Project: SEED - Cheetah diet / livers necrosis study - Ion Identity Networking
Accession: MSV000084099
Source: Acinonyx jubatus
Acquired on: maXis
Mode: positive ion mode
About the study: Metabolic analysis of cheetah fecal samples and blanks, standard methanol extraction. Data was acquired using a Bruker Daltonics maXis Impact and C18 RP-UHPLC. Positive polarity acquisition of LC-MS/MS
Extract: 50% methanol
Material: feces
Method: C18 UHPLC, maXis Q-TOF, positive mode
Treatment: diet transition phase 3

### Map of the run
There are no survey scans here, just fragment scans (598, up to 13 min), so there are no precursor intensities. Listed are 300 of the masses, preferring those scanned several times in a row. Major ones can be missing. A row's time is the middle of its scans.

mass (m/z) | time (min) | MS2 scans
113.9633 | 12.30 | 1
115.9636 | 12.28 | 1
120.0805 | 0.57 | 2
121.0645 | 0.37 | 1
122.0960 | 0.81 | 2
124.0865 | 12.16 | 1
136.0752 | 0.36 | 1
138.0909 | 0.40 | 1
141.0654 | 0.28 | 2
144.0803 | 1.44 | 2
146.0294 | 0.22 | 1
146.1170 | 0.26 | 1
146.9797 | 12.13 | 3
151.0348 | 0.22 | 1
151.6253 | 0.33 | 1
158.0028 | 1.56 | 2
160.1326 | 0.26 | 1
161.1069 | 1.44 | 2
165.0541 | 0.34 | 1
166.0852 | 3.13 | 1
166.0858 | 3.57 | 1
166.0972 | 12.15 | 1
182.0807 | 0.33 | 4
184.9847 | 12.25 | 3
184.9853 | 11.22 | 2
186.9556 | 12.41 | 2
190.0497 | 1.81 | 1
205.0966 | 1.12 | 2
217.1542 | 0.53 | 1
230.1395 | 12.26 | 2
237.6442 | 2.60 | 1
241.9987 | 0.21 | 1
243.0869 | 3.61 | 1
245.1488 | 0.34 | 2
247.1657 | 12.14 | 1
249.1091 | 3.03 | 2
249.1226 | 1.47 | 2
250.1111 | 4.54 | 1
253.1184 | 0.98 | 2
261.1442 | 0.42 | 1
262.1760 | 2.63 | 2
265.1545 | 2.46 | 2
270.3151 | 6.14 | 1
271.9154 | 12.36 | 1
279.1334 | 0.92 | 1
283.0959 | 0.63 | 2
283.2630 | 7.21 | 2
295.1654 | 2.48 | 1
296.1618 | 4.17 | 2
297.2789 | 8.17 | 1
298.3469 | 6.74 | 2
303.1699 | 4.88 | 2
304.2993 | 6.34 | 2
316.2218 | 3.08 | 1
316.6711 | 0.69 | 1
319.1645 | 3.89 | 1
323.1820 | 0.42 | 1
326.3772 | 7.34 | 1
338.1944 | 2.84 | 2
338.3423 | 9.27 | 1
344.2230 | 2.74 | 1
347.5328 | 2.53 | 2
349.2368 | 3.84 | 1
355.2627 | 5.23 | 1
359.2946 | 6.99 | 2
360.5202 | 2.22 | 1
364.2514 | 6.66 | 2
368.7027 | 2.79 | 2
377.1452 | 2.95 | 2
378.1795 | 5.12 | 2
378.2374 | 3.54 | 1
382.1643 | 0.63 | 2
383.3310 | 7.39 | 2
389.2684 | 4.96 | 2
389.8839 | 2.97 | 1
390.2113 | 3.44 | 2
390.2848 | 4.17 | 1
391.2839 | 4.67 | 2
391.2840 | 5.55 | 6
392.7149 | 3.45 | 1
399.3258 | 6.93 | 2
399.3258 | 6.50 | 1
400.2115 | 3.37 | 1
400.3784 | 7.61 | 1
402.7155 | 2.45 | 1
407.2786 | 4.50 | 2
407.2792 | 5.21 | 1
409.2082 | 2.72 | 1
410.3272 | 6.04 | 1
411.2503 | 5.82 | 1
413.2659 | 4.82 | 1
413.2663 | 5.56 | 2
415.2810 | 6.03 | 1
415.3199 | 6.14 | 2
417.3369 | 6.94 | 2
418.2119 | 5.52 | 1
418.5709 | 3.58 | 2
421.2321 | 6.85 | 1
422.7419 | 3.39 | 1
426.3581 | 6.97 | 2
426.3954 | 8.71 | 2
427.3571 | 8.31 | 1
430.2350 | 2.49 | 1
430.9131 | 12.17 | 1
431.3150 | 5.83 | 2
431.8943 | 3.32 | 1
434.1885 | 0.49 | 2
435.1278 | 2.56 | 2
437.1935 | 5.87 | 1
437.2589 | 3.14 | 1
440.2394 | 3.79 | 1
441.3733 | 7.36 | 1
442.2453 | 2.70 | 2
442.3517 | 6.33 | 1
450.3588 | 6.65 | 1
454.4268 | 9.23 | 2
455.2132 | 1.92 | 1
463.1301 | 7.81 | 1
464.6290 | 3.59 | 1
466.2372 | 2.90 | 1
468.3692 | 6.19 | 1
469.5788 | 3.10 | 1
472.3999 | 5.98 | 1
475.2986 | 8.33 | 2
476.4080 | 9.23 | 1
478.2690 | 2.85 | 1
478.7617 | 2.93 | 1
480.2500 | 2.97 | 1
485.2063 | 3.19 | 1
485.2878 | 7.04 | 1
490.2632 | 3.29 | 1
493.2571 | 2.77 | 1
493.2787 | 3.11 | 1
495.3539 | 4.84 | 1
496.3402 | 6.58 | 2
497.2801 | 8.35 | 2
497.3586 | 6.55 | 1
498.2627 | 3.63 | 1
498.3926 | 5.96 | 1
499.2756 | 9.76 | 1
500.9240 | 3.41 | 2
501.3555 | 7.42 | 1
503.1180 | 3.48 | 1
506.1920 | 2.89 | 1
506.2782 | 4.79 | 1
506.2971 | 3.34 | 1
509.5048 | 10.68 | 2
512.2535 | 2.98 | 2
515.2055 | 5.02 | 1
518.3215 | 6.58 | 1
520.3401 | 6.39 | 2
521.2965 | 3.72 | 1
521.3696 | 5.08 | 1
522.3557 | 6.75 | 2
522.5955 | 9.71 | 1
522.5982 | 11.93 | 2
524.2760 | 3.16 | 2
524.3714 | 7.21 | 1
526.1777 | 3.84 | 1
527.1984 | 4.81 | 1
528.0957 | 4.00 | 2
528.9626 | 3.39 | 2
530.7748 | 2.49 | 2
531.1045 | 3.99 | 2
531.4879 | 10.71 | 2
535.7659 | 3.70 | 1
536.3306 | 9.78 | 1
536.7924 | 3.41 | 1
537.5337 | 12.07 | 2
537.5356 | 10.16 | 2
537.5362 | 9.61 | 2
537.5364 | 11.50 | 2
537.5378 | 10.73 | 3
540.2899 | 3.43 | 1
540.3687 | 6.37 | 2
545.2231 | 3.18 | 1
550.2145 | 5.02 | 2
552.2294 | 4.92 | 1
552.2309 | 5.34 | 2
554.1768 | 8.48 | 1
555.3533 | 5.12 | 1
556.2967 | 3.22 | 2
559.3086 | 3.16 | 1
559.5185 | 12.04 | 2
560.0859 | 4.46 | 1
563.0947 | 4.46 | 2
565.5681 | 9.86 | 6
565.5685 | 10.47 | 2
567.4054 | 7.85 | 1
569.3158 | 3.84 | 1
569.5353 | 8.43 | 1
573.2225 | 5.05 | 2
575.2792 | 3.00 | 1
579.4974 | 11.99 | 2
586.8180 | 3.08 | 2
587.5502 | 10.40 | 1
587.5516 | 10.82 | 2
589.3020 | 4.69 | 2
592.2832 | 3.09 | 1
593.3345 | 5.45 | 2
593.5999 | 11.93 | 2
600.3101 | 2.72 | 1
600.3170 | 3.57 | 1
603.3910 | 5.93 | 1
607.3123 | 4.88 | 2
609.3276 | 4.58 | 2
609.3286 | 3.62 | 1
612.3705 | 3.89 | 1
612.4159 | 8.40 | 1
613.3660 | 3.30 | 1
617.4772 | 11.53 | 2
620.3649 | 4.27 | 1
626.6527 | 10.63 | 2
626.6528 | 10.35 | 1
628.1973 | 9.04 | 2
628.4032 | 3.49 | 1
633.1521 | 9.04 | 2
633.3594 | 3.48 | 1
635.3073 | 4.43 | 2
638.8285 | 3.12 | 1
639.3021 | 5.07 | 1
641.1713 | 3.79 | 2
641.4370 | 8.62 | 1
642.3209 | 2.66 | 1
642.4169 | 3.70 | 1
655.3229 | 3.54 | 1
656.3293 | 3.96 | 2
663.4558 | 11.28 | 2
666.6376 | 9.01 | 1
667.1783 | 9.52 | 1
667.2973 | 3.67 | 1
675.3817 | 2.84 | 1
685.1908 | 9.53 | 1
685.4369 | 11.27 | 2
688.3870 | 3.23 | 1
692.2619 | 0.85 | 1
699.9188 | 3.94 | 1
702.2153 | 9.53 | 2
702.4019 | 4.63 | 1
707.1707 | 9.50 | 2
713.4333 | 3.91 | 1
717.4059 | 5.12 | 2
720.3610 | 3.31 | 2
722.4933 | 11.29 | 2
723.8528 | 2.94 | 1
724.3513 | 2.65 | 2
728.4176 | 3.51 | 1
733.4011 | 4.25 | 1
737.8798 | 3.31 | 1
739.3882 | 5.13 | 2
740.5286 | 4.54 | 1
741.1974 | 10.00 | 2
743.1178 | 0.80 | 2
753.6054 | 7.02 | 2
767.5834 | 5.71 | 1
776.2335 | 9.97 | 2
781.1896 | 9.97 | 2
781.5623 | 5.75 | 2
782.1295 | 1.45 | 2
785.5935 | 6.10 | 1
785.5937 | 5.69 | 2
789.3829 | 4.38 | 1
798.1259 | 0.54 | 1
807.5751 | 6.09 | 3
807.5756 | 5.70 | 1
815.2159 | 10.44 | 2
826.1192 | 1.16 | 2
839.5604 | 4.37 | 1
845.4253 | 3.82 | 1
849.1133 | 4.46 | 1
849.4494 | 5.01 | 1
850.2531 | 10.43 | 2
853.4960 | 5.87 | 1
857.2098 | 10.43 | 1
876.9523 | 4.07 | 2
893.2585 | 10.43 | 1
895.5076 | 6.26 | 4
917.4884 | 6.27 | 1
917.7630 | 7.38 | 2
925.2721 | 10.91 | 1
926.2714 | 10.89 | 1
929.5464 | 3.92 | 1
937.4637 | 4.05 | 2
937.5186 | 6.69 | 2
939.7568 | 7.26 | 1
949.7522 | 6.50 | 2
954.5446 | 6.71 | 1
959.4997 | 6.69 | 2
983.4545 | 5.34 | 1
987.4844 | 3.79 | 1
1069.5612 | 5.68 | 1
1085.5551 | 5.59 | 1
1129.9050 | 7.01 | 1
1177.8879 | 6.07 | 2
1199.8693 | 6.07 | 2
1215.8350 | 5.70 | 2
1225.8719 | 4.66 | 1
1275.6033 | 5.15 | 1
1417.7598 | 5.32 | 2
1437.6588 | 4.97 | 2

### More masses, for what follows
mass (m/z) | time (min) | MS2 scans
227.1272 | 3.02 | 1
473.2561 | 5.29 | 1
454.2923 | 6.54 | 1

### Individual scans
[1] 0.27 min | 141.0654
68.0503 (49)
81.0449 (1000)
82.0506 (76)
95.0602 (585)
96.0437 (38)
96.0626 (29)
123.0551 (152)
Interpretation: [M+H]+ of C6H8N2O2, probably imidazole propionate, O=C(O)CCc1c[nH]cn1. Likely class: Azoles.
Possible structures for C6H8N2O2 [M+H]+ (probability): imidazole propionate, O=C(O)CCc1c[nH]cn1 (0.71); none of these (0.29)
Peak formulas, by exact mass: 68.0503 = C4H6N+ (loss of C2H3NO2); 81.0449 = C4H5N2+ (loss of C2H4O2); 95.0602 = C5H7N2+ (loss of CH2O2); 123.0551 = C6H7N2O+ (loss of H2O)

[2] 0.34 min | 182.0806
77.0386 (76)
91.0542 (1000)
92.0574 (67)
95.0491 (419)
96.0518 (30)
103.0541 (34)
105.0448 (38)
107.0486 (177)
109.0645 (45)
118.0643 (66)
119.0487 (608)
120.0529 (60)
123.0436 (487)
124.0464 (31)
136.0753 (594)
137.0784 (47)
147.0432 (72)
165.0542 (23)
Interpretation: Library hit: Tyrosine; C9H11NO3; [M+H]+; NC(Cc1ccc(O)cc1)C(=O)O. Compound class: Carboxylic acids and derivatives.
Peak formulas, by exact mass: 77.0386 = C6H5+ phenyl; 91.0542 = C7H7+ benzyl/tropylium; 95.0491 = C6H7O+ (loss of C3H5NO2); 103.0541 = C8H7+ (loss of CH5NO3); 107.0486 = C7H7O+ hydroxybenzyl; 109.0645 = C7H9O+ (loss of C2H3NO2); 118.0643 = C8H8N+ (loss of CH2O2 + H2O); 119.0487 = C8H7O+ (loss of CH5NO2); 123.0436 = C7H7O2+ (loss of C2H5NO); 136.0753 = C8H10NO+ tyrosine immonium; 147.0432 = C9H7O2+ (loss of H2O + NH3); 165.0542 = C9H9O3+ (loss of NH3)

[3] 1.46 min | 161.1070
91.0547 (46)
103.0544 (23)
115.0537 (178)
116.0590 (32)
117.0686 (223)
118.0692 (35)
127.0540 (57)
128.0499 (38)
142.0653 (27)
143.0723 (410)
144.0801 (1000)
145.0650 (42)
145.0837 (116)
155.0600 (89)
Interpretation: [M+H]+ of C10H12N2, probably Tryptamine, NCCc1c[nH]c2ccccc12. Likely class: Indoles and derivatives.
Possible structures for C10H12N2 [M+H]+ (probability): Tryptamine, NCCc1c[nH]c2ccccc12 (0.83); none of these (0.17)
Peak formulas, by exact mass: 91.0547 = C7H7+ (loss of C3H6N2); 115.0537 = C9H7+ (loss of CH6N2); 117.0686 = C9H9+ (loss of CH4N2); 143.0723 = C10H9N+•; 144.0801 = C10H10N+ (loss of NH3)

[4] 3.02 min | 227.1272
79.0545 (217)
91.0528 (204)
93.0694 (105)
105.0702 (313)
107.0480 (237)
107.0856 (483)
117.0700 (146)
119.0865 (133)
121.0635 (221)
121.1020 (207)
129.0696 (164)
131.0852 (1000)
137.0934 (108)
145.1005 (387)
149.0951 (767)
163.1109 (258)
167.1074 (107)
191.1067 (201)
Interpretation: [M+H]+ of 12-hydroxyjasmonic acid (C12H18O4); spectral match. C1(CC=CCCO)C(=O)CCC1CC(=O)O Regioisomers cannot be ruled out by MS2. (Fatty Acyls).
Peak formulas, by exact mass: 79.0545 = C6H7+ (loss of C6H12O4); 91.0528 = C7H7+ (loss of C5H12O4); 93.0694 = C7H9+ (loss of C5H10O4); 105.0702 = C8H9+ (loss of C4H10O4); 107.0480 = C7H7O+ (loss of C5H12O3); 107.0856 = C8H11+ (loss of C4H8O4); 117.0700 = C9H9+; 121.0635 = C8H9O+ (loss of C4H10O3); 121.1020 = C9H13+ (loss of C3H6O4); 129.0696 = C10H9+; 131.0852 = C10H11+; 145.1005 = C11H13+; 149.0951 = C10H13O+ (loss of C2H6O3); 163.1109 = C11H15O+ (loss of CH2O2 + H2O); 167.1074 = C10H15O2+ (loss of C2H4O2); 191.1067 = C12H15O2+ (loss of 2 H2O)

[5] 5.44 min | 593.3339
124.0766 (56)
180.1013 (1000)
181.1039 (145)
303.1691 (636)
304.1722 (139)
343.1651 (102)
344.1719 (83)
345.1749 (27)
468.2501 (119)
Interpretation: Tentatively Urobilinogen, CCC1=C(C)C(Cc2[nH]c(Cc3[nH]c(CC4NC(=O)C(C)=C4CC)c(C)c3CCC(=O)O)c(CCC(=O)O)c2C)NC1=O (C33H44N4O6, [M+H]+). Likely class: Tetrapyrroles and derivatives.
Possible structures for C33H44N4O6 [M+H]+ (probability): Urobilinogen, CCC1=C(C)C(Cc2[nH]c(Cc3[nH]c(CC4NC(=O)C(C)=C4CC)c(C)c3CCC(=O)O)c(CCC(=O)O)c2C)NC1=O (0.65); CCC1=C(C)C(Cc2[nH]c(Cc3[nH]c(CC4NC(=O)C(CC)=C4C)c(C)c3CCC(=O)O)c(CCC(=O)O)c2C)NC1=O (0.06); none of these (0.29)
Peak formulas, by exact mass: 180.1013 = C10H14NO2+; 303.1691 = C17H23N2O3+; 343.1651 = C19H23N2O4+

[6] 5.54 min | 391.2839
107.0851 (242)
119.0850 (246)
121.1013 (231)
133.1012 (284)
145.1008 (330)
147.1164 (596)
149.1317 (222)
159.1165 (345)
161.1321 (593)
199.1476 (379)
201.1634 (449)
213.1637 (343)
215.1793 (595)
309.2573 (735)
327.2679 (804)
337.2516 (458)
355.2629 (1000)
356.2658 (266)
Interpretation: [M+H]+, C24H38O4, CC(CCC(=O)O)C1CCC2C3CCC4CC(O)CCC4(C)C3CC(=O)C12C, 12-Ketolithocholic acid [level 2]. (Steroids and steroid derivatives).
Peak formulas, by exact mass: 107.0851 = C8H11+; 119.0850 = C9H11+; 121.1013 = C9H13+; 133.1012 = C10H13+; 145.1008 = C11H13+; 147.1164 = C11H15+; 149.1317 = C11H17+; 159.1165 = C12H15+; 161.1321 = C12H17+; 199.1476 = C15H19+ (loss of C9H20O4); 201.1634 = C15H21+ (loss of C9H18O4); 213.1637 = C16H21+ (loss of C8H18O4); 215.1793 = C16H23+ (loss of C8H16O4); 309.2573 = C23H33+; 327.2679 = C23H35O+ (loss of CH2O2 + H2O); 337.2516 = C24H33O+ (loss of 3 H2O); 355.2629 = C24H35O2+ (loss of 2 H2O)

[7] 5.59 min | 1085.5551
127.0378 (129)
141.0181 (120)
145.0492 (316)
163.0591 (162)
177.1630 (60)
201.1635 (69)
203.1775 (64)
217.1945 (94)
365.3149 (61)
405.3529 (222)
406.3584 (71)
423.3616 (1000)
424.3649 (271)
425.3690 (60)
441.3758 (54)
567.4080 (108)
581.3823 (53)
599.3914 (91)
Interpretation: [M+H]+ of C54H84O22; a weak lead is CC1=C(O)C(=O)CC(OC2CC(C)(C)CC3C4=CCC5C6(C)CCC(OC7OC(C(=O)O)C(O)C(O)C7OC7OC(CO)C(O)C(O)C7OC7OC(CO)C(O)C(O)C7O)C(C)(CO)C6CCC5(C)C4(C)CCC23C)O1 or something close to it. Likely class: Prenol lipids.
Peak formulas, by exact mass: 127.0378 = C6H7O3+; 141.0181 = C6H5O4+; 145.0492 = C6H9O4+; 163.0591 = C6H11O5+; 177.1630 = C13H21+; 201.1635 = C15H21+; 203.1775 = C15H23+; 217.1945 = C16H25+; 405.3529 = C30H45+; 423.3616 = C30H47O+; 599.3914 = C36H55O7+

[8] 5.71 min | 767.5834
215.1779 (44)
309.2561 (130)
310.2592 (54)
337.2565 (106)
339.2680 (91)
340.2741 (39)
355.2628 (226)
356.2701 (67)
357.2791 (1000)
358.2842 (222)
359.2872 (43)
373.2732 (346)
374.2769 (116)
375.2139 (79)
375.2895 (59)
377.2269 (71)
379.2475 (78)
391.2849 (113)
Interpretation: [M+H]+ of C48H78O7; a weak lead is CC(CCC(=O)OC1CCC2(C)C(C1)CC(O)C1C2CCC2(C)C(C(C)CCC(=O)O)CCC12)C1CCC2C3C(O)CC4CC(O)CCC4(C)C3CCC12C or something close to it. Likely class: Steroids and steroid derivatives.
Possible structures for C48H78O7 [M+H]+ (probability): CC(CCC(=O)OC1CCC2(C)C(CCC3C2CC(O)C2(C)C(C(C)CCC(=O)O)CCC32)C1)C1CCC2C3CCC4CC(O)CCC4(C)C3CC(O)C12C (0.10); CC(CCC(=O)OC1CCC2(C)C(C1)CC(O)C1C2CCC2(C)C(C(C)CCC(=O)O)CCC12)C1CCC2C3C(O)CC4CC(O)CCC4(C)C3CCC12C (0.10); CC(CCC(=O)O)C1CCC2C3C(O)CC4CC(OC(=O)CCC(C)C5CCC6C7CCC8CC(O)CCC8(C)C7CC(O)C56C)CCC4(C)C3CCC12C (0.04); CC(CCC(=O)OC1CCC2(C)C(CCC3C2CC(O)C2(C)C(C(C)CCC(=O)O)CCC32)C1)C1CCC2C3C(O)CC4CC(O)CCC4(C)C3CCC12C (0.03); none of these (0.73)
Peak formulas, by exact mass: 215.1779 = C16H23+; 309.2561 = C23H33+; 337.2565 = C17H37O6+; 339.2680 = C24H35O+; 355.2628 = C24H35O2+; 357.2791 = C24H37O2+; 373.2732 = C24H37O3+; 375.2139 = C22H31O5+; 375.2895 = C24H39O3+; 377.2269 = C29H29+; 379.2475 = C22H35O5+; 391.2849 = C24H39O4+

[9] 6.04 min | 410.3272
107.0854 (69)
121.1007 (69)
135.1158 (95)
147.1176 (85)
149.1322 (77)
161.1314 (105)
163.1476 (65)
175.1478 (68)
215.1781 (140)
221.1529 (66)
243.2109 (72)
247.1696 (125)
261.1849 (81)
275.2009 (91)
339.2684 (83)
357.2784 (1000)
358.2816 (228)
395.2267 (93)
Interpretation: Likely ChenoDeoxyCholic acid, CC(CCC(=O)O)C1CCC2C3C(O)CC4CC(O)CCC4(C)C3CCC12C or a close isomer (C24H40O4, [M+NH4]+). Likely class: Steroids and steroid derivatives.
Peak formulas, by exact mass: 107.0854 = C8H11+; 121.1007 = C9H13+; 135.1158 = C10H15+; 147.1176 = C11H15+; 149.1322 = C11H17+; 161.1314 = C12H17+; 163.1476 = C12H19+; 175.1478 = C13H19+; 215.1781 = C16H23+; 221.1529 = C14H21O2+ (loss of C10H23NO2); 339.2684 = C24H35O+; 357.2784 = C24H37O2+ (loss of 2 H2O + NH3)

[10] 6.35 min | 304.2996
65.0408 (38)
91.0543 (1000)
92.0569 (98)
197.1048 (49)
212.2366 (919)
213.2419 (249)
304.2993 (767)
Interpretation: [M]+ of C21H38N: Benzododecinium, CCCCCCCCCCCC[N+](C)(C)Cc1ccccc1, or an isomer much like it. Likely class: Benzene and substituted derivatives.
Peak formulas, by exact mass: 91.0543 = C7H7+; 212.2366 = C14H30N+ (loss of C7H8); 304.2993 = precursor

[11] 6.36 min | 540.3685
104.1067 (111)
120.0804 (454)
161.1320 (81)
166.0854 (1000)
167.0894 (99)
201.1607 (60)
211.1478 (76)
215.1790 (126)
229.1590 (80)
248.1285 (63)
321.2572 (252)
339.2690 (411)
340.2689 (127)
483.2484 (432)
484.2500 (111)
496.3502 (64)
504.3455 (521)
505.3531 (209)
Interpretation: Tentative: Phe-DCA (C33H49NO5, [M+H]+), CC(CCC(=O)NC(Cc1ccccc1)C(=O)O)C1CCC2C3CCC4CC(O)CCC4(C)C3CC(O)C12C, or a close isomer. Ambiguous: Phenylalanine conjugated chenodeoxycholic acid (CC(CCC(=O)NC(Cc1ccccc1)C(=O)O)C1CCC2C3C(O)CC4CC(O)CCC4(C)C3CCC12C) fits too.
Peak formulas, by exact mass: 120.0804 = C8H10N+; 161.1320 = C12H17+; 166.0854 = C9H12NO2+; 211.1478 = C16H19+; 215.1790 = C16H23+; 229.1590 = C16H21O+; 248.1285 = C14H18NO3+; 321.2572 = C24H33+; 339.2690 = C24H35O+; 504.3455 = C33H46NO3+ (loss of 2 H2O); 505.3531 = C33H47NO3+•

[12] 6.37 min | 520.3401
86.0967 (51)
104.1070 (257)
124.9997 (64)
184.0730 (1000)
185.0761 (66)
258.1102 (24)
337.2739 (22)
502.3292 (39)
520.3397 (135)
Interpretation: lysophosphatidylcholine; LPC 18:2; C26H50NO7P; [M+H]+.
Peak formulas, by exact mass: 86.0967 = C5H12N+; 104.1070 = C5H14NO+; 124.9997 = C2H6O4P+; 184.0730 = C5H15NO4P+; 520.3397 = precursor

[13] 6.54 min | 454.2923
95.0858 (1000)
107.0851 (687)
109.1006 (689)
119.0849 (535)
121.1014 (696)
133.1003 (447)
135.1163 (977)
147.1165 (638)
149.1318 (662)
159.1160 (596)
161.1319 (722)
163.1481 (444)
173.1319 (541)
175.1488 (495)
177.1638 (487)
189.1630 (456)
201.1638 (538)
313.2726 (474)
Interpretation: Lipid: LPE 16:0 (C21H44NO7P, [M+H]+).
Peak formulas, by exact mass: 95.0858 = C7H11+; 107.0851 = C8H11+; 109.1006 = C8H13+; 119.0849 = C9H11+; 121.1014 = C9H13+; 133.1003 = C10H13+; 135.1163 = C10H15+; 147.1165 = C11H15+; 149.1318 = C11H17+; 159.1160 = C12H15+; 161.1319 = C12H17+; 163.1481 = C12H19+; 173.1319 = C13H17+; 175.1488 = C13H19+; 177.1638 = C13H21+; 189.1630 = C14H21+; 201.1638 = C15H21+; 313.2726 = C19H37O3+ (loss of C2H8NO4P)

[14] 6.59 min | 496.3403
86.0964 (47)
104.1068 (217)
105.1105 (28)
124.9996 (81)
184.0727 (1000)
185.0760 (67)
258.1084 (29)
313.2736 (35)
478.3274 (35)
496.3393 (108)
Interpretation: LPC 16:0, C24H50NO7P, [M+H]+; lysophosphatidylcholine by its class-specific fragments.
Peak formulas, by exact mass: 86.0964 = C5H12N+; 104.1068 = C5H14NO+; 124.9996 = C2H6O4P+; 184.0727 = C5H15NO4P+; 496.3393 = precursor

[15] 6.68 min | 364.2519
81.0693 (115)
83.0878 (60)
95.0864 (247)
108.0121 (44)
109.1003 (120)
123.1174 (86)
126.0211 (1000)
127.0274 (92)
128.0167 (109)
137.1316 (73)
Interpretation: C18H37NO4S, seen as [M+H]+. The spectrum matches Tau-C16:0, C(CCCCCCCCCCCCCC)C(=O)NCCS(=O)(=O)O (MSI level 2). Branching and double-bond position are not determined by this spectrum. Compound class: Lipids and lipid-like molecules / Fatty Acyls.
Peak formulas, by exact mass: 81.0693 = C6H9+; 95.0864 = C7H11+; 108.0121 = C2H6NO2S+; 109.1003 = C8H13+; 123.1174 = C9H15+; 126.0211 = C2H8NO3S+; 128.0167 = C5H6NOS+

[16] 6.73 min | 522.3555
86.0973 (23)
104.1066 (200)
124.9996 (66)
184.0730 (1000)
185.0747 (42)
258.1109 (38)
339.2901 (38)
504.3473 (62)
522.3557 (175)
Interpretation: Fragments are those of a lysophosphatidylcholine. Mass fits LPC 18:1, C26H52NO7P, as [M+H]+. The chain is known only by its carbons and double bonds.
Peak formulas, by exact mass: 104.1066 = C5H14NO+; 124.9996 = C2H6O4P+; 184.0730 = C5H15NO4P+; 504.3473 = C26H51NO6P+ (loss of H2O); 522.3557 = precursor

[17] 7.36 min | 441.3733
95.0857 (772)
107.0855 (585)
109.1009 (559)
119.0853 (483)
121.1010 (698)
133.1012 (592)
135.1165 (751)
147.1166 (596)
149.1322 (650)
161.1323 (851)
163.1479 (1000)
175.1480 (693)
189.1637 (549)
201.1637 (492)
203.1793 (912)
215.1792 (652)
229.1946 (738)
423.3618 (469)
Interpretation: Neutral formula C30H48O2 ([M+H]+); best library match Soyaspongenol C, SMILES CC1(C)C=CC2(C)CCC3(C)C(=CCC4C5(C)CCC(O)C(C)(CO)C5CCC43C)C2C1. Class: Prenol lipids.
Peak formulas, by exact mass: 95.0857 = C7H11+; 107.0855 = C8H11+; 109.1009 = C8H13+; 119.0853 = C9H11+; 121.1010 = C9H13+; 133.1012 = C10H13+; 135.1165 = C10H15+; 147.1166 = C11H15+; 149.1322 = C11H17+; 161.1323 = C12H17+; 163.1479 = C12H19+; 175.1480 = C13H19+; 189.1637 = C14H21+; 201.1637 = C15H21+; 203.1793 = C15H23+; 215.1792 = C16H23+; 229.1946 = C17H25+; 423.3618 = C30H47O+ (loss of H2O)

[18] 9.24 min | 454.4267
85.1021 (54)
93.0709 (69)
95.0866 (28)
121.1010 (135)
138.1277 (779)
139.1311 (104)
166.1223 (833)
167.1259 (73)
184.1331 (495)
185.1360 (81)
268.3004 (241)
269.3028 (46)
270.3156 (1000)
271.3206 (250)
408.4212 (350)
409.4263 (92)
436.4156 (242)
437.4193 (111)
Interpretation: [M+H]+ of C28H55NO3; a weak lead is 10-(octadecylamino)-10-oxodecanoic acid, CCCCCCCCCCCCCCCCCCNC(=O)CCCCCCCCC(=O)O or something close to it. Likely class: Fatty Acyls.
Peak formulas, by exact mass: 85.1021 = C6H13+; 121.1010 = C9H13+; 138.1277 = C9H16N+; 166.1223 = C10H16NO+; 184.1331 = C10H18NO2+; 268.3004 = C18H38N+ (loss of C10H18O3); 270.3156 = C18H40N+ (loss of C10H16O3); 408.4212 = C27H54NO+ (loss of CH2O2); 436.4156 = C28H54NO2+ (loss of H2O)

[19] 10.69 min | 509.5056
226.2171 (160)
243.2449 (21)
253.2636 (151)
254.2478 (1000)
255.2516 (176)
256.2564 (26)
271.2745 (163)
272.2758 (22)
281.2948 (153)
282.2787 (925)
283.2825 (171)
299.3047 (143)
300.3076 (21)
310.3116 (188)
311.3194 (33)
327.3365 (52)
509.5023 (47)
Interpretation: [M+H]+ of C32H64N2O2; a weak lead is N-[2-(tetradecanoylamino)ethyl]hexadecanamide, CCCCCCCCCCCCCCCC(=O)NCCNC(=O)CCCCCCCCCCCCC or something close to it. Likely class: Fatty Acyls.
Peak formulas, by exact mass: 226.2171 = C14H28NO+; 253.2636 = C16H33N2+; 254.2478 = C16H32NO+; 271.2745 = C16H35N2O+; 281.2948 = C18H37N2+; 282.2787 = C18H36NO+; 299.3047 = C18H39N2O+; 310.3116 = C20H40NO+ (loss of C12H25NO); 327.3365 = C20H43N2O+ (loss of C12H22O); 509.5023 = precursor

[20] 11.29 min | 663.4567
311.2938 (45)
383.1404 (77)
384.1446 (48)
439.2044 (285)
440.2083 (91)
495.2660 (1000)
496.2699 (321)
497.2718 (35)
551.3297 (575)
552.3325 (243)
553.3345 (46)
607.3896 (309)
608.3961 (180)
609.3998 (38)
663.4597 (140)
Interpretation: Level 2: Tris(2,4-di-tert-butylphenyl)phosphate | C42H63O4P | [M+H]+ | CC(C)(C)c1ccc(OP(=O)(Oc2ccc(C(C)(C)C)cc2C(C)(C)C)Oc2ccc(C(C)(C)C)cc2C(C)(C)C)c(C(C)(C)C)c1. (Organic acids and derivatives / Organic phosphoric acids and derivatives).
Peak formulas, by exact mass: 383.1404 = C22H24O4P+; 439.2044 = C26H32O4P+; 495.2660 = C30H40O4P+ (loss of C12H24); 551.3297 = C34H48O4P+ (loss of C8H16); 607.3896 = C38H56O4P+ (loss of C4H8); 608.3961 = C38H57O4P+•; 663.4597 = precursor

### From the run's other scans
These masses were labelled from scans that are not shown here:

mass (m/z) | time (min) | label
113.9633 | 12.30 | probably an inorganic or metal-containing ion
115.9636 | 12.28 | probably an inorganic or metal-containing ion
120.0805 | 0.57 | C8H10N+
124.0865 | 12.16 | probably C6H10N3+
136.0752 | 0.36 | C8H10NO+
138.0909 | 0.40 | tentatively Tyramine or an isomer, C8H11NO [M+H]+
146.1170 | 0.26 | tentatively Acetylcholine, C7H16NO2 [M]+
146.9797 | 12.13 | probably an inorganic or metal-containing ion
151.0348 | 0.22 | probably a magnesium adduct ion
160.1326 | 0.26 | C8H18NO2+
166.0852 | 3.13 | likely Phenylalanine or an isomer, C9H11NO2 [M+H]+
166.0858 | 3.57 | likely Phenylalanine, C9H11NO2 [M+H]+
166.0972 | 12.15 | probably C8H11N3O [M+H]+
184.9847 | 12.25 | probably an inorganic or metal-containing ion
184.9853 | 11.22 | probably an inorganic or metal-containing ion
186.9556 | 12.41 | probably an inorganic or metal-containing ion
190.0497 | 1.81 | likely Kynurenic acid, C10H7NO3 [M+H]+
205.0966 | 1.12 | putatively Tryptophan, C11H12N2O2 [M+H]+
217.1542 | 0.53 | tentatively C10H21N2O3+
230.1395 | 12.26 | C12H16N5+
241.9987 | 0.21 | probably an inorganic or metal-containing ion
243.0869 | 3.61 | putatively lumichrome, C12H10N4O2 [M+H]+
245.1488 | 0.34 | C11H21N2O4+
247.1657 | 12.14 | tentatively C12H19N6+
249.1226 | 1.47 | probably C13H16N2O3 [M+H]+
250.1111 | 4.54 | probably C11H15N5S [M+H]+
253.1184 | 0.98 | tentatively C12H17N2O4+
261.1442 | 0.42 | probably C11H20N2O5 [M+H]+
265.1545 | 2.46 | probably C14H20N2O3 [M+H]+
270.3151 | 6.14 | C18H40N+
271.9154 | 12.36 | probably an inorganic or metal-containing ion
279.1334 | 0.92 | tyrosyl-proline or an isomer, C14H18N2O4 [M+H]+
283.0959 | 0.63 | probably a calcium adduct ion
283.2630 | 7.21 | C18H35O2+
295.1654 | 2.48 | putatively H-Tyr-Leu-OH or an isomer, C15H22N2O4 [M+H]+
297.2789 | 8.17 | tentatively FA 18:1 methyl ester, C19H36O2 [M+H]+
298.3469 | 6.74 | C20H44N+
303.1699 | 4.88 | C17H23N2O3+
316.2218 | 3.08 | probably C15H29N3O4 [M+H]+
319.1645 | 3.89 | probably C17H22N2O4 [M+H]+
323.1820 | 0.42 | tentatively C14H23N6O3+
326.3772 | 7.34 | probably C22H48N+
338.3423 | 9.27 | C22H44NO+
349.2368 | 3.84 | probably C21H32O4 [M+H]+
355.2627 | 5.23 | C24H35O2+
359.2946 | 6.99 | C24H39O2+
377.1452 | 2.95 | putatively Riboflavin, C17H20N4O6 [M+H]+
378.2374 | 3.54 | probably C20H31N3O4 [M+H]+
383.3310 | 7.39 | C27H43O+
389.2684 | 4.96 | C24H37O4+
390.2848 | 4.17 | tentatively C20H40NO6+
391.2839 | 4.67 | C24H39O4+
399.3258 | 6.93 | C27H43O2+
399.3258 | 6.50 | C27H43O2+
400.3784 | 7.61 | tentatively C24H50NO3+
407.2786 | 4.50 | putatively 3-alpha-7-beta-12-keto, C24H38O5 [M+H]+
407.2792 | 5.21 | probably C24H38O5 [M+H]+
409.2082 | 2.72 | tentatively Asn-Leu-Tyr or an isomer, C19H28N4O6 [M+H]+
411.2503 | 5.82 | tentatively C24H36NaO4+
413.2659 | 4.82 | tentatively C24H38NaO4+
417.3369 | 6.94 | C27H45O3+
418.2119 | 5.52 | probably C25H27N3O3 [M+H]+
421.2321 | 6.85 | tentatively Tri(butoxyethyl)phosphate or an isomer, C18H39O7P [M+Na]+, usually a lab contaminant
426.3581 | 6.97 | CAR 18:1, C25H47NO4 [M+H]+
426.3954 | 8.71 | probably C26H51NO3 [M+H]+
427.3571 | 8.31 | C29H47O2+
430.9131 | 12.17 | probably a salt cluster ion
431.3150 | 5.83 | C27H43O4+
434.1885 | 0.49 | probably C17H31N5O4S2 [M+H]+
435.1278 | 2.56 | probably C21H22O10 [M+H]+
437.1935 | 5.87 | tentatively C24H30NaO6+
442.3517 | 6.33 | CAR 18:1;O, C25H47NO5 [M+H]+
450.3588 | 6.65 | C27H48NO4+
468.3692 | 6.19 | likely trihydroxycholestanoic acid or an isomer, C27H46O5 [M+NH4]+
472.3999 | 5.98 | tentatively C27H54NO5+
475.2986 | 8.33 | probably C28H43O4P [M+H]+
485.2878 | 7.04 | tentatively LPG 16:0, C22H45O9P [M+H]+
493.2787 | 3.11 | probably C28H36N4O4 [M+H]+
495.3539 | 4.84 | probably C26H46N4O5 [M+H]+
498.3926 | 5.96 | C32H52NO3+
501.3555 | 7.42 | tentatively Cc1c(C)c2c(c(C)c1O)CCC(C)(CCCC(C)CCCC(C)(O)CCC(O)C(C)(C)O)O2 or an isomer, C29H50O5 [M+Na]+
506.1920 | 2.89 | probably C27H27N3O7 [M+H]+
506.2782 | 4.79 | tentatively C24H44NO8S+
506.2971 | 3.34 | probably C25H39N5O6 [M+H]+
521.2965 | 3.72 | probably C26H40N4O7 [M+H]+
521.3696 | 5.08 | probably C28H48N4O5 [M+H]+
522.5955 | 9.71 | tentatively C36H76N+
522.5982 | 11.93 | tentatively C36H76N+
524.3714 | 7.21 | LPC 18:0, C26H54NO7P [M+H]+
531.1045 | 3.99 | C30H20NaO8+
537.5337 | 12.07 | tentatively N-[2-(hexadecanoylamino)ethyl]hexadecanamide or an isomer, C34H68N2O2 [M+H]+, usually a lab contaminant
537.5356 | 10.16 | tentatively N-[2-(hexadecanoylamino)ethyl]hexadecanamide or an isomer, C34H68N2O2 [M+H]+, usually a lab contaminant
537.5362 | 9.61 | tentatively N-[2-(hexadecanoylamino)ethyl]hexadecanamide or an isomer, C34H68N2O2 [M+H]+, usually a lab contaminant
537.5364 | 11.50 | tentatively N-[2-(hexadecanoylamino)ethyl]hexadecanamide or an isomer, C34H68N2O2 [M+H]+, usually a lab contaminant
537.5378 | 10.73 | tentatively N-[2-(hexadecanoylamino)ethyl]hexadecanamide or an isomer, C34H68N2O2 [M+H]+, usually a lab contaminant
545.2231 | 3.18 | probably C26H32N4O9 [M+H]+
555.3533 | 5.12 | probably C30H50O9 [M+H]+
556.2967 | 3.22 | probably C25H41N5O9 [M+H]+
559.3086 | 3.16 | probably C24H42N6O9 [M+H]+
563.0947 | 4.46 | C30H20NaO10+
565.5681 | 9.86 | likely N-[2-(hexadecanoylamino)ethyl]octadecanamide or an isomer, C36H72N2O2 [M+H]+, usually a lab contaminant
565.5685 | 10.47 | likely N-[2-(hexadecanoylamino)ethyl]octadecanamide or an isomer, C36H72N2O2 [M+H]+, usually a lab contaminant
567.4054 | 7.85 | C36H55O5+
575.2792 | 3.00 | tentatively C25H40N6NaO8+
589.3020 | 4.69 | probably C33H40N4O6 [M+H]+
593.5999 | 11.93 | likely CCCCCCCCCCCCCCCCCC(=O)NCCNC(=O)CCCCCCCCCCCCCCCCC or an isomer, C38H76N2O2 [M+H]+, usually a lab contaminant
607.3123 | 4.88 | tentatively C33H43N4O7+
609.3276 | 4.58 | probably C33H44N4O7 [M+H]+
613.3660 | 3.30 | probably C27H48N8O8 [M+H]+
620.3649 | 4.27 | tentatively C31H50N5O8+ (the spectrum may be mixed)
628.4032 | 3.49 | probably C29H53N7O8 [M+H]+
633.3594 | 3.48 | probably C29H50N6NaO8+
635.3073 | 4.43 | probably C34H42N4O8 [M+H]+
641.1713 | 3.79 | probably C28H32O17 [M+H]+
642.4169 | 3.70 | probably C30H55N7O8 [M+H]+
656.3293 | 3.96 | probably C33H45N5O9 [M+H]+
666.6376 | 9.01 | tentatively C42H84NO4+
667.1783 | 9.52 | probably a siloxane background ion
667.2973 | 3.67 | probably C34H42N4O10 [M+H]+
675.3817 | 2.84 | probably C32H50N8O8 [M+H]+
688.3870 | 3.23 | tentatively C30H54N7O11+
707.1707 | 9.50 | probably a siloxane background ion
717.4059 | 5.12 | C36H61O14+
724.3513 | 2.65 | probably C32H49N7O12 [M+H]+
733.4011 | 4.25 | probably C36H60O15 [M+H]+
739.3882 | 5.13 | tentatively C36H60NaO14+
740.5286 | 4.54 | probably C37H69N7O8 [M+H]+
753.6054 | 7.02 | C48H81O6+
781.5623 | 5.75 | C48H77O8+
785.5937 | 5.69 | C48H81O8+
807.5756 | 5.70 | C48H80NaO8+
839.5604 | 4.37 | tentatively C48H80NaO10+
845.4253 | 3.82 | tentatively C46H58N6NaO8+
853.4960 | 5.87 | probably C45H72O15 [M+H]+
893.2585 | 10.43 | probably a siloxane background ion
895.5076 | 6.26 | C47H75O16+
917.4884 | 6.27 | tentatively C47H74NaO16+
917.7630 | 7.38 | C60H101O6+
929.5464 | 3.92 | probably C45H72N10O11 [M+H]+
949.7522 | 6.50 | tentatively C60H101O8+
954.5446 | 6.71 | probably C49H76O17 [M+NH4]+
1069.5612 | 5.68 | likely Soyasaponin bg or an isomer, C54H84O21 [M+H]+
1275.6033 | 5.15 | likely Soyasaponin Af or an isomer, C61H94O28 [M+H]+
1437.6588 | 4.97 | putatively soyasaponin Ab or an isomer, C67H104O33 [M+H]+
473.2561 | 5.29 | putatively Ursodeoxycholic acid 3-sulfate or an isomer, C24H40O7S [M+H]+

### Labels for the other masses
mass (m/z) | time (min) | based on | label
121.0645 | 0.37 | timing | probably [M+H-NH3]+ of the molecule that gives 138.0909 (tentatively Tyramine or an isomer)
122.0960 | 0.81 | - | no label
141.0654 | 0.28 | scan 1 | likely imidazole propionate, C6H8N2O2 [M+H]+
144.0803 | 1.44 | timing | probably [M+H-NH3]+ of the molecule that gives 161.1069 (likely Tryptamine)
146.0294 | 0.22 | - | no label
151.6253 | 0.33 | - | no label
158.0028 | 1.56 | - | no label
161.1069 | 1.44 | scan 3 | likely Tryptamine, C10H12N2 [M+H]+
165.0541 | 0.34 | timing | probably [M+H-NH3]+ of the molecule that gives 182.0807 (putatively Tyrosine)
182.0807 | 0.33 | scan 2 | putatively Tyrosine, C9H11NO3 [M+H]+
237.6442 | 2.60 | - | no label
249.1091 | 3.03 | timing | probably [M+Na]+ of the molecule that gives 227.1272 (putatively 12-hydroxyjasmonic acid)
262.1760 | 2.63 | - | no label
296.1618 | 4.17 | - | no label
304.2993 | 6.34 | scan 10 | Benzododecinium or an isomer, C21H38N [M]+, usually a lab contaminant
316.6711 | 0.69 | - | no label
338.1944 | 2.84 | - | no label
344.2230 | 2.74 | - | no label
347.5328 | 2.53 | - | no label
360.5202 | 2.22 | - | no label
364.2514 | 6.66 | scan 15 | putatively Tau-C16:0 or an isomer, C18H37NO4S [M+H]+
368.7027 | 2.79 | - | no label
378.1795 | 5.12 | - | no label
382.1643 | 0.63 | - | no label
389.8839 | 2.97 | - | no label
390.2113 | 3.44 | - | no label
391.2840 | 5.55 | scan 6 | putatively 12-Ketolithocholic acid, C24H38O4 [M+H]+
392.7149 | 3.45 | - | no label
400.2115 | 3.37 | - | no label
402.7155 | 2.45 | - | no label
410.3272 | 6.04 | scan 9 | likely ChenoDeoxyCholic acid or an isomer, C24H40O4 [M+NH4]+
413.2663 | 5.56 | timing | probably [M+Na]+ of the molecule that gives 391.2840 (putatively 12-Ketolithocholic acid)
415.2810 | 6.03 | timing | probably [M+Na]+ of the molecule that gives 410.3272 (likely ChenoDeoxyCholic acid or an isomer)
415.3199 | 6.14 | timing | probably [M+H-2H2O]+ of the molecule that gives 468.3692 (likely trihydroxycholestanoic acid or an isomer)
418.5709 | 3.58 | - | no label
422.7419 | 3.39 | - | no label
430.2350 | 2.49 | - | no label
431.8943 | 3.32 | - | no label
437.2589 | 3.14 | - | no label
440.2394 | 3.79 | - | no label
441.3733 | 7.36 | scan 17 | putatively Soyaspongenol C, C30H48O2 [M+H]+
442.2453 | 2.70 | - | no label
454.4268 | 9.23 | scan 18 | tentatively 10-(octadecylamino)-10-oxodecanoic acid or an isomer, C28H55NO3 [M+H]+, usually a lab contaminant
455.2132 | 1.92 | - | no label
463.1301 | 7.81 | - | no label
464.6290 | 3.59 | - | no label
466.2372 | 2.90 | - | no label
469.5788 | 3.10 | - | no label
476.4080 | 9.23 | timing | probably [M+Na]+ of the molecule that gives 454.4268 (tentatively 10-(octadecylamino)-10-oxodecanoic acid or an isomer), usually a lab contaminant
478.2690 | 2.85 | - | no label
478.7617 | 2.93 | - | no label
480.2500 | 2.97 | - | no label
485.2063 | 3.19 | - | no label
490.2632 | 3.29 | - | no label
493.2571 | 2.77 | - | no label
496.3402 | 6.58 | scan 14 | LPC 16:0, C24H50NO7P [M+H]+
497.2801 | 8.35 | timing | probably [M+Na]+ of the molecule that gives 475.2986 (C28H43O4P)
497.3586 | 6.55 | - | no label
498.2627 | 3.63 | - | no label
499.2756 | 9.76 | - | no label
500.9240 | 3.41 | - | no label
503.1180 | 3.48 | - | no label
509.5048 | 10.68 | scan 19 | tentatively N-[2-(tetradecanoylamino)ethyl]hexadecanamide or an isomer, C32H64N2O2 [M+H]+, usually a lab contaminant
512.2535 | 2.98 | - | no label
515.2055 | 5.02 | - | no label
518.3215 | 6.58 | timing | probably [M+Na]+ of the molecule that gives 496.3402 (LPC 16:0)
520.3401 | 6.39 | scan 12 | LPC 18:2, C26H50NO7P [M+H]+
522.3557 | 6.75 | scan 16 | LPC 18:1, C26H52NO7P [M+H]+
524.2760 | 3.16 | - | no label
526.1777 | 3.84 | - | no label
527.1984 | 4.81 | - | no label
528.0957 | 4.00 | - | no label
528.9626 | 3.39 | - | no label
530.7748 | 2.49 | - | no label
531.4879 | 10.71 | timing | probably [M+Na]+ of the molecule that gives 509.5048 (C32H64N2O2), usually a lab contaminant
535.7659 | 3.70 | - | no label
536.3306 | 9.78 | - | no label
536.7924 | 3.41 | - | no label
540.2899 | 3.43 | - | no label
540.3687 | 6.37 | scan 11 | tentatively Phe-DCA or an isomer, C33H49NO5 [M+H]+
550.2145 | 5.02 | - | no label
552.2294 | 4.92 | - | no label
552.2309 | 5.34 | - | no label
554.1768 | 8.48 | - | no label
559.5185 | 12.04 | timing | probably [M+Na]+ of the molecule that gives 537.5337 (tentatively N-[2-(hexadecanoylamino)ethyl]hexadecanamide or an isomer), usually a lab contaminant
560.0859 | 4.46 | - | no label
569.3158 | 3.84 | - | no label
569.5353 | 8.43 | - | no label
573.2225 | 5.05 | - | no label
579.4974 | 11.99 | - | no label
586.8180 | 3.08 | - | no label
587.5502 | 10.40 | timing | probably [M+Na]+ of the molecule that gives 565.5685 (likely N-[2-(hexadecanoylamino)ethyl]octadecanamide or an isomer), usually a lab contaminant
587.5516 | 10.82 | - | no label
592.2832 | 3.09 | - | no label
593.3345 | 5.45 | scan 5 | tentatively Urobilinogen, C33H44N4O6 [M+H]+
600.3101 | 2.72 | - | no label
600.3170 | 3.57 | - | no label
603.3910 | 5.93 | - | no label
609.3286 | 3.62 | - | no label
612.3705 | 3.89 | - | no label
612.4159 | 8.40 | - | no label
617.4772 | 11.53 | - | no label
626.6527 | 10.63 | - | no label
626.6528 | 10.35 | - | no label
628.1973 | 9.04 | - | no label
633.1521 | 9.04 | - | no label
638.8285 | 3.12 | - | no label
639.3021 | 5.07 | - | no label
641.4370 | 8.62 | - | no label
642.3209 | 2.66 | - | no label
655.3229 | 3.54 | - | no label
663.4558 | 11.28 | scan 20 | putatively Tris(2,4-di-tert-butylphenyl)phosphate, C42H63O4P [M+H]+, usually a lab contaminant
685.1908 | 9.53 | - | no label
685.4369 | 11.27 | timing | probably [M+Na]+ of the molecule that gives 663.4558 (putatively Tris(2,4-di-tert-butylphenyl)phosphate), usually a lab contaminant
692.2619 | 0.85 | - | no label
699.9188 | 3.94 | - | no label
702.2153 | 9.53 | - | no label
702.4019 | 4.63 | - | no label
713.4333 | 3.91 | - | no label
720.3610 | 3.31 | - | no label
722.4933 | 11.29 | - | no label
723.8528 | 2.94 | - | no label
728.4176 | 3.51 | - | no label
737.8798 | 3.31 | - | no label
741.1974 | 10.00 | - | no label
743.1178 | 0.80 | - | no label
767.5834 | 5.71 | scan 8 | tentatively CC(CCC(=O)OC1CCC2(C)C(C1)CC(O)C1C2CCC2(C)C(C(C)CCC(=O)O)CCC12)C1CCC2C3C(O)CC4CC(O)CCC4(C)C3CCC12C or an isomer, C48H78O7 [M+H]+
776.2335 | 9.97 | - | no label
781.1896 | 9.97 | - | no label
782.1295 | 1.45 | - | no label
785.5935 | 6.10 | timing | probably [2M+H]+ of the molecule that gives 410.3272 (likely ChenoDeoxyCholic acid or an isomer)
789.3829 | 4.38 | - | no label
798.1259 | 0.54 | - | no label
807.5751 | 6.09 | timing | probably [2M+Na]+ of the molecule that gives 410.3272 (likely ChenoDeoxyCholic acid or an isomer)
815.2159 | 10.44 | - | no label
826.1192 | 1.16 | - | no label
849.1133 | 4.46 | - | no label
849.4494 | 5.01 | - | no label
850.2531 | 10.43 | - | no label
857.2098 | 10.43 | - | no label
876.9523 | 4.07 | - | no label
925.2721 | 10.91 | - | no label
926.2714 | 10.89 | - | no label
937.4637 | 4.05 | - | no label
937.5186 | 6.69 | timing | probably [M+H]+ of the molecule that gives 954.5446 (C49H76O17)
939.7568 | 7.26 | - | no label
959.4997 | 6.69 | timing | probably [M+Na]+ of the molecule that gives 954.5446 (C49H76O17)
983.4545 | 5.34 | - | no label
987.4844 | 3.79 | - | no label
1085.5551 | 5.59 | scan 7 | tentatively CC1=C(O)C(=O)CC(OC2CC(C)(C)CC3C4=CCC5C6(C)CCC(OC7OC(C(=O)O)C(O)C(O)C7OC7OC(CO)C(O)C(O)C7OC7OC(CO)C(O)C(O)C7O)C(C)(CO)C6CCC5(C)C4(C)CCC23C)O1 or an isomer, C54H84O22 [M+H]+
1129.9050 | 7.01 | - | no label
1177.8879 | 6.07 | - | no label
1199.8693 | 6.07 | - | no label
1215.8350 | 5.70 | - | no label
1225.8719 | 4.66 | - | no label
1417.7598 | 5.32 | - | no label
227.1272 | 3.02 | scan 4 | putatively 12-hydroxyjasmonic acid, C12H18O4 [M+H]+
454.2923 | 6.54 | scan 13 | LPE 16:0, C21H44NO7P [M+H]+

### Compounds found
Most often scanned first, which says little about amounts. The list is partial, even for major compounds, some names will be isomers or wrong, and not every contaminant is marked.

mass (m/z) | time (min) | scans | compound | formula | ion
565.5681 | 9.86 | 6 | likely N-[2-(hexadecanoylamino)ethyl]octadecanamide or an isomer, usually a lab contaminant | C36H72N2O2 | [M+H]+
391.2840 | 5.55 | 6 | putatively 12-Ketolithocholic acid | C24H38O4 | [M+H]+
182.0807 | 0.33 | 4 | putatively Tyrosine | C9H11NO3 | [M+H]+
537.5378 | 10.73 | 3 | tentatively N-[2-(hexadecanoylamino)ethyl]hexadecanamide or an isomer, usually a lab contaminant | C34H68N2O2 | [M+H]+
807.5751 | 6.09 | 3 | likely ChenoDeoxyCholic acid or an isomer | C24H40O4 | probably [2M+Na]+
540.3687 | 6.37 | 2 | tentatively Phe-DCA or an isomer | C33H49NO5 | [M+H]+
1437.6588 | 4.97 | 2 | putatively soyasaponin Ab or an isomer | C67H104O33 | [M+H]+
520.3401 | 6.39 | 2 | LPC 18:2 | C26H50NO7P | [M+H]+
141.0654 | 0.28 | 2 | likely imidazole propionate | C6H8N2O2 | [M+H]+
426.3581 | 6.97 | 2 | CAR 18:1 | C25H47NO4 | [M+H]+
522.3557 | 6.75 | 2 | LPC 18:1 | C26H52NO7P | [M+H]+
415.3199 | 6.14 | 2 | likely trihydroxycholestanoic acid or an isomer | C27H46O5 | probably [M+H-2H2O]+
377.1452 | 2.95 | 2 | putatively Riboflavin | C17H20N4O6 | [M+H]+
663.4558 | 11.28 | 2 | putatively Tris(2,4-di-tert-butylphenyl)phosphate, usually a lab contaminant | C42H63O4P | [M+H]+
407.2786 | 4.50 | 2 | putatively 3-alpha-7-beta-12-keto | C24H38O5 | [M+H]+
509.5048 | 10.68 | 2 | tentatively N-[2-(tetradecanoylamino)ethyl]hexadecanamide or an isomer, usually a lab contaminant | C32H64N2O2 | [M+H]+
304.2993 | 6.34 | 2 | Benzododecinium or an isomer, usually a lab contaminant | C21H38N | [M]+
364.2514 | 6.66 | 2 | putatively Tau-C16:0 or an isomer | C18H37NO4S | [M+H]+
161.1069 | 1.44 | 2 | likely Tryptamine | C10H12N2 | [M+H]+
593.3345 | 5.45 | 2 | tentatively Urobilinogen | C33H44N4O6 | [M+H]+
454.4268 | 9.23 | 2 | tentatively 10-(octadecylamino)-10-oxodecanoic acid or an isomer, usually a lab contaminant | C28H55NO3 | [M+H]+
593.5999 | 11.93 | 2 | likely CCCCCCCCCCCCCCCCCC(=O)NCCNC(=O)CCCCCCCCCCCCCCCCC or an isomer, usually a lab contaminant | C38H76N2O2 | [M+H]+
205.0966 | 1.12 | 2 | putatively Tryptophan | C11H12N2O2 | [M+H]+
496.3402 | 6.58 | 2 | LPC 16:0 | C24H50NO7P | [M+H]+
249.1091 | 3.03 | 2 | putatively 12-hydroxyjasmonic acid | C12H18O4 | probably [M+Na]+
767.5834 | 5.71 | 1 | tentatively CC(CCC(=O)OC1CCC2(C)C(C1)CC(O)C1C2CCC2(C)C(C(C)CCC(=O)O)CCC12)C1CCC2C3C(O)CC4CC(O)CCC4(C)C3CCC12C or an isomer | C48H78O7 | [M+H]+
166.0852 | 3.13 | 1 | likely Phenylalanine or an isomer | C9H11NO2 | [M+H]+
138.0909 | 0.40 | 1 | tentatively Tyramine or an isomer | C8H11NO | [M+H]+
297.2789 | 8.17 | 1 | tentatively FA 18:1 methyl ester | C19H36O2 | [M+H]+
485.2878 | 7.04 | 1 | tentatively LPG 16:0 | C22H45O9P | [M+H]+
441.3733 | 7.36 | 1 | putatively Soyaspongenol C | C30H48O2 | [M+H]+
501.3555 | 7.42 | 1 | tentatively Cc1c(C)c2c(c(C)c1O)CCC(C)(CCCC(C)CCCC(C)(O)CCC(O)C(C)(C)O)O2 or an isomer | C29H50O5 | [M+Na]+
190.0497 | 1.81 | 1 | likely Kynurenic acid | C10H7NO3 | [M+H]+
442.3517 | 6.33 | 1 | CAR 18:1;O | C25H47NO5 | [M+H]+
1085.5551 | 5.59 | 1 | tentatively CC1=C(O)C(=O)CC(OC2CC(C)(C)CC3C4=CCC5C6(C)CCC(OC7OC(C(=O)O)C(O)C(O)C7OC7OC(CO)C(O)C(O)C7OC7OC(CO)C(O)C(O)C7O)C(C)(CO)C6CCC5(C)C4(C)CCC23C)O1 or an isomer | C54H84O22 | [M+H]+
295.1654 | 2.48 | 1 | putatively H-Tyr-Leu-OH or an isomer | C15H22N2O4 | [M+H]+
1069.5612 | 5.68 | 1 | likely Soyasaponin bg or an isomer | C54H84O21 | [M+H]+
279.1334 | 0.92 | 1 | tyrosyl-proline or an isomer | C14H18N2O4 | [M+H]+
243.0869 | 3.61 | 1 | putatively lumichrome | C12H10N4O2 | [M+H]+
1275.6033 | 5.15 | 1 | likely Soyasaponin Af or an isomer | C61H94O28 | [M+H]+
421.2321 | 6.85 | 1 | tentatively Tri(butoxyethyl)phosphate or an isomer, usually a lab contaminant | C18H39O7P | [M+Na]+
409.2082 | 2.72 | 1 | tentatively Asn-Leu-Tyr or an isomer | C19H28N4O6 | [M+H]+
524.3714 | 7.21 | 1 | LPC 18:0 | C26H54NO7P | [M+H]+
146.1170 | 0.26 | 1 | tentatively Acetylcholine | C7H16NO2 | [M]+
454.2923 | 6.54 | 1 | LPE 16:0 | C21H44NO7P | [M+H]+
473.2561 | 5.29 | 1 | putatively Ursodeoxycholic acid 3-sulfate or an isomer | C24H40O7S | [M+H]+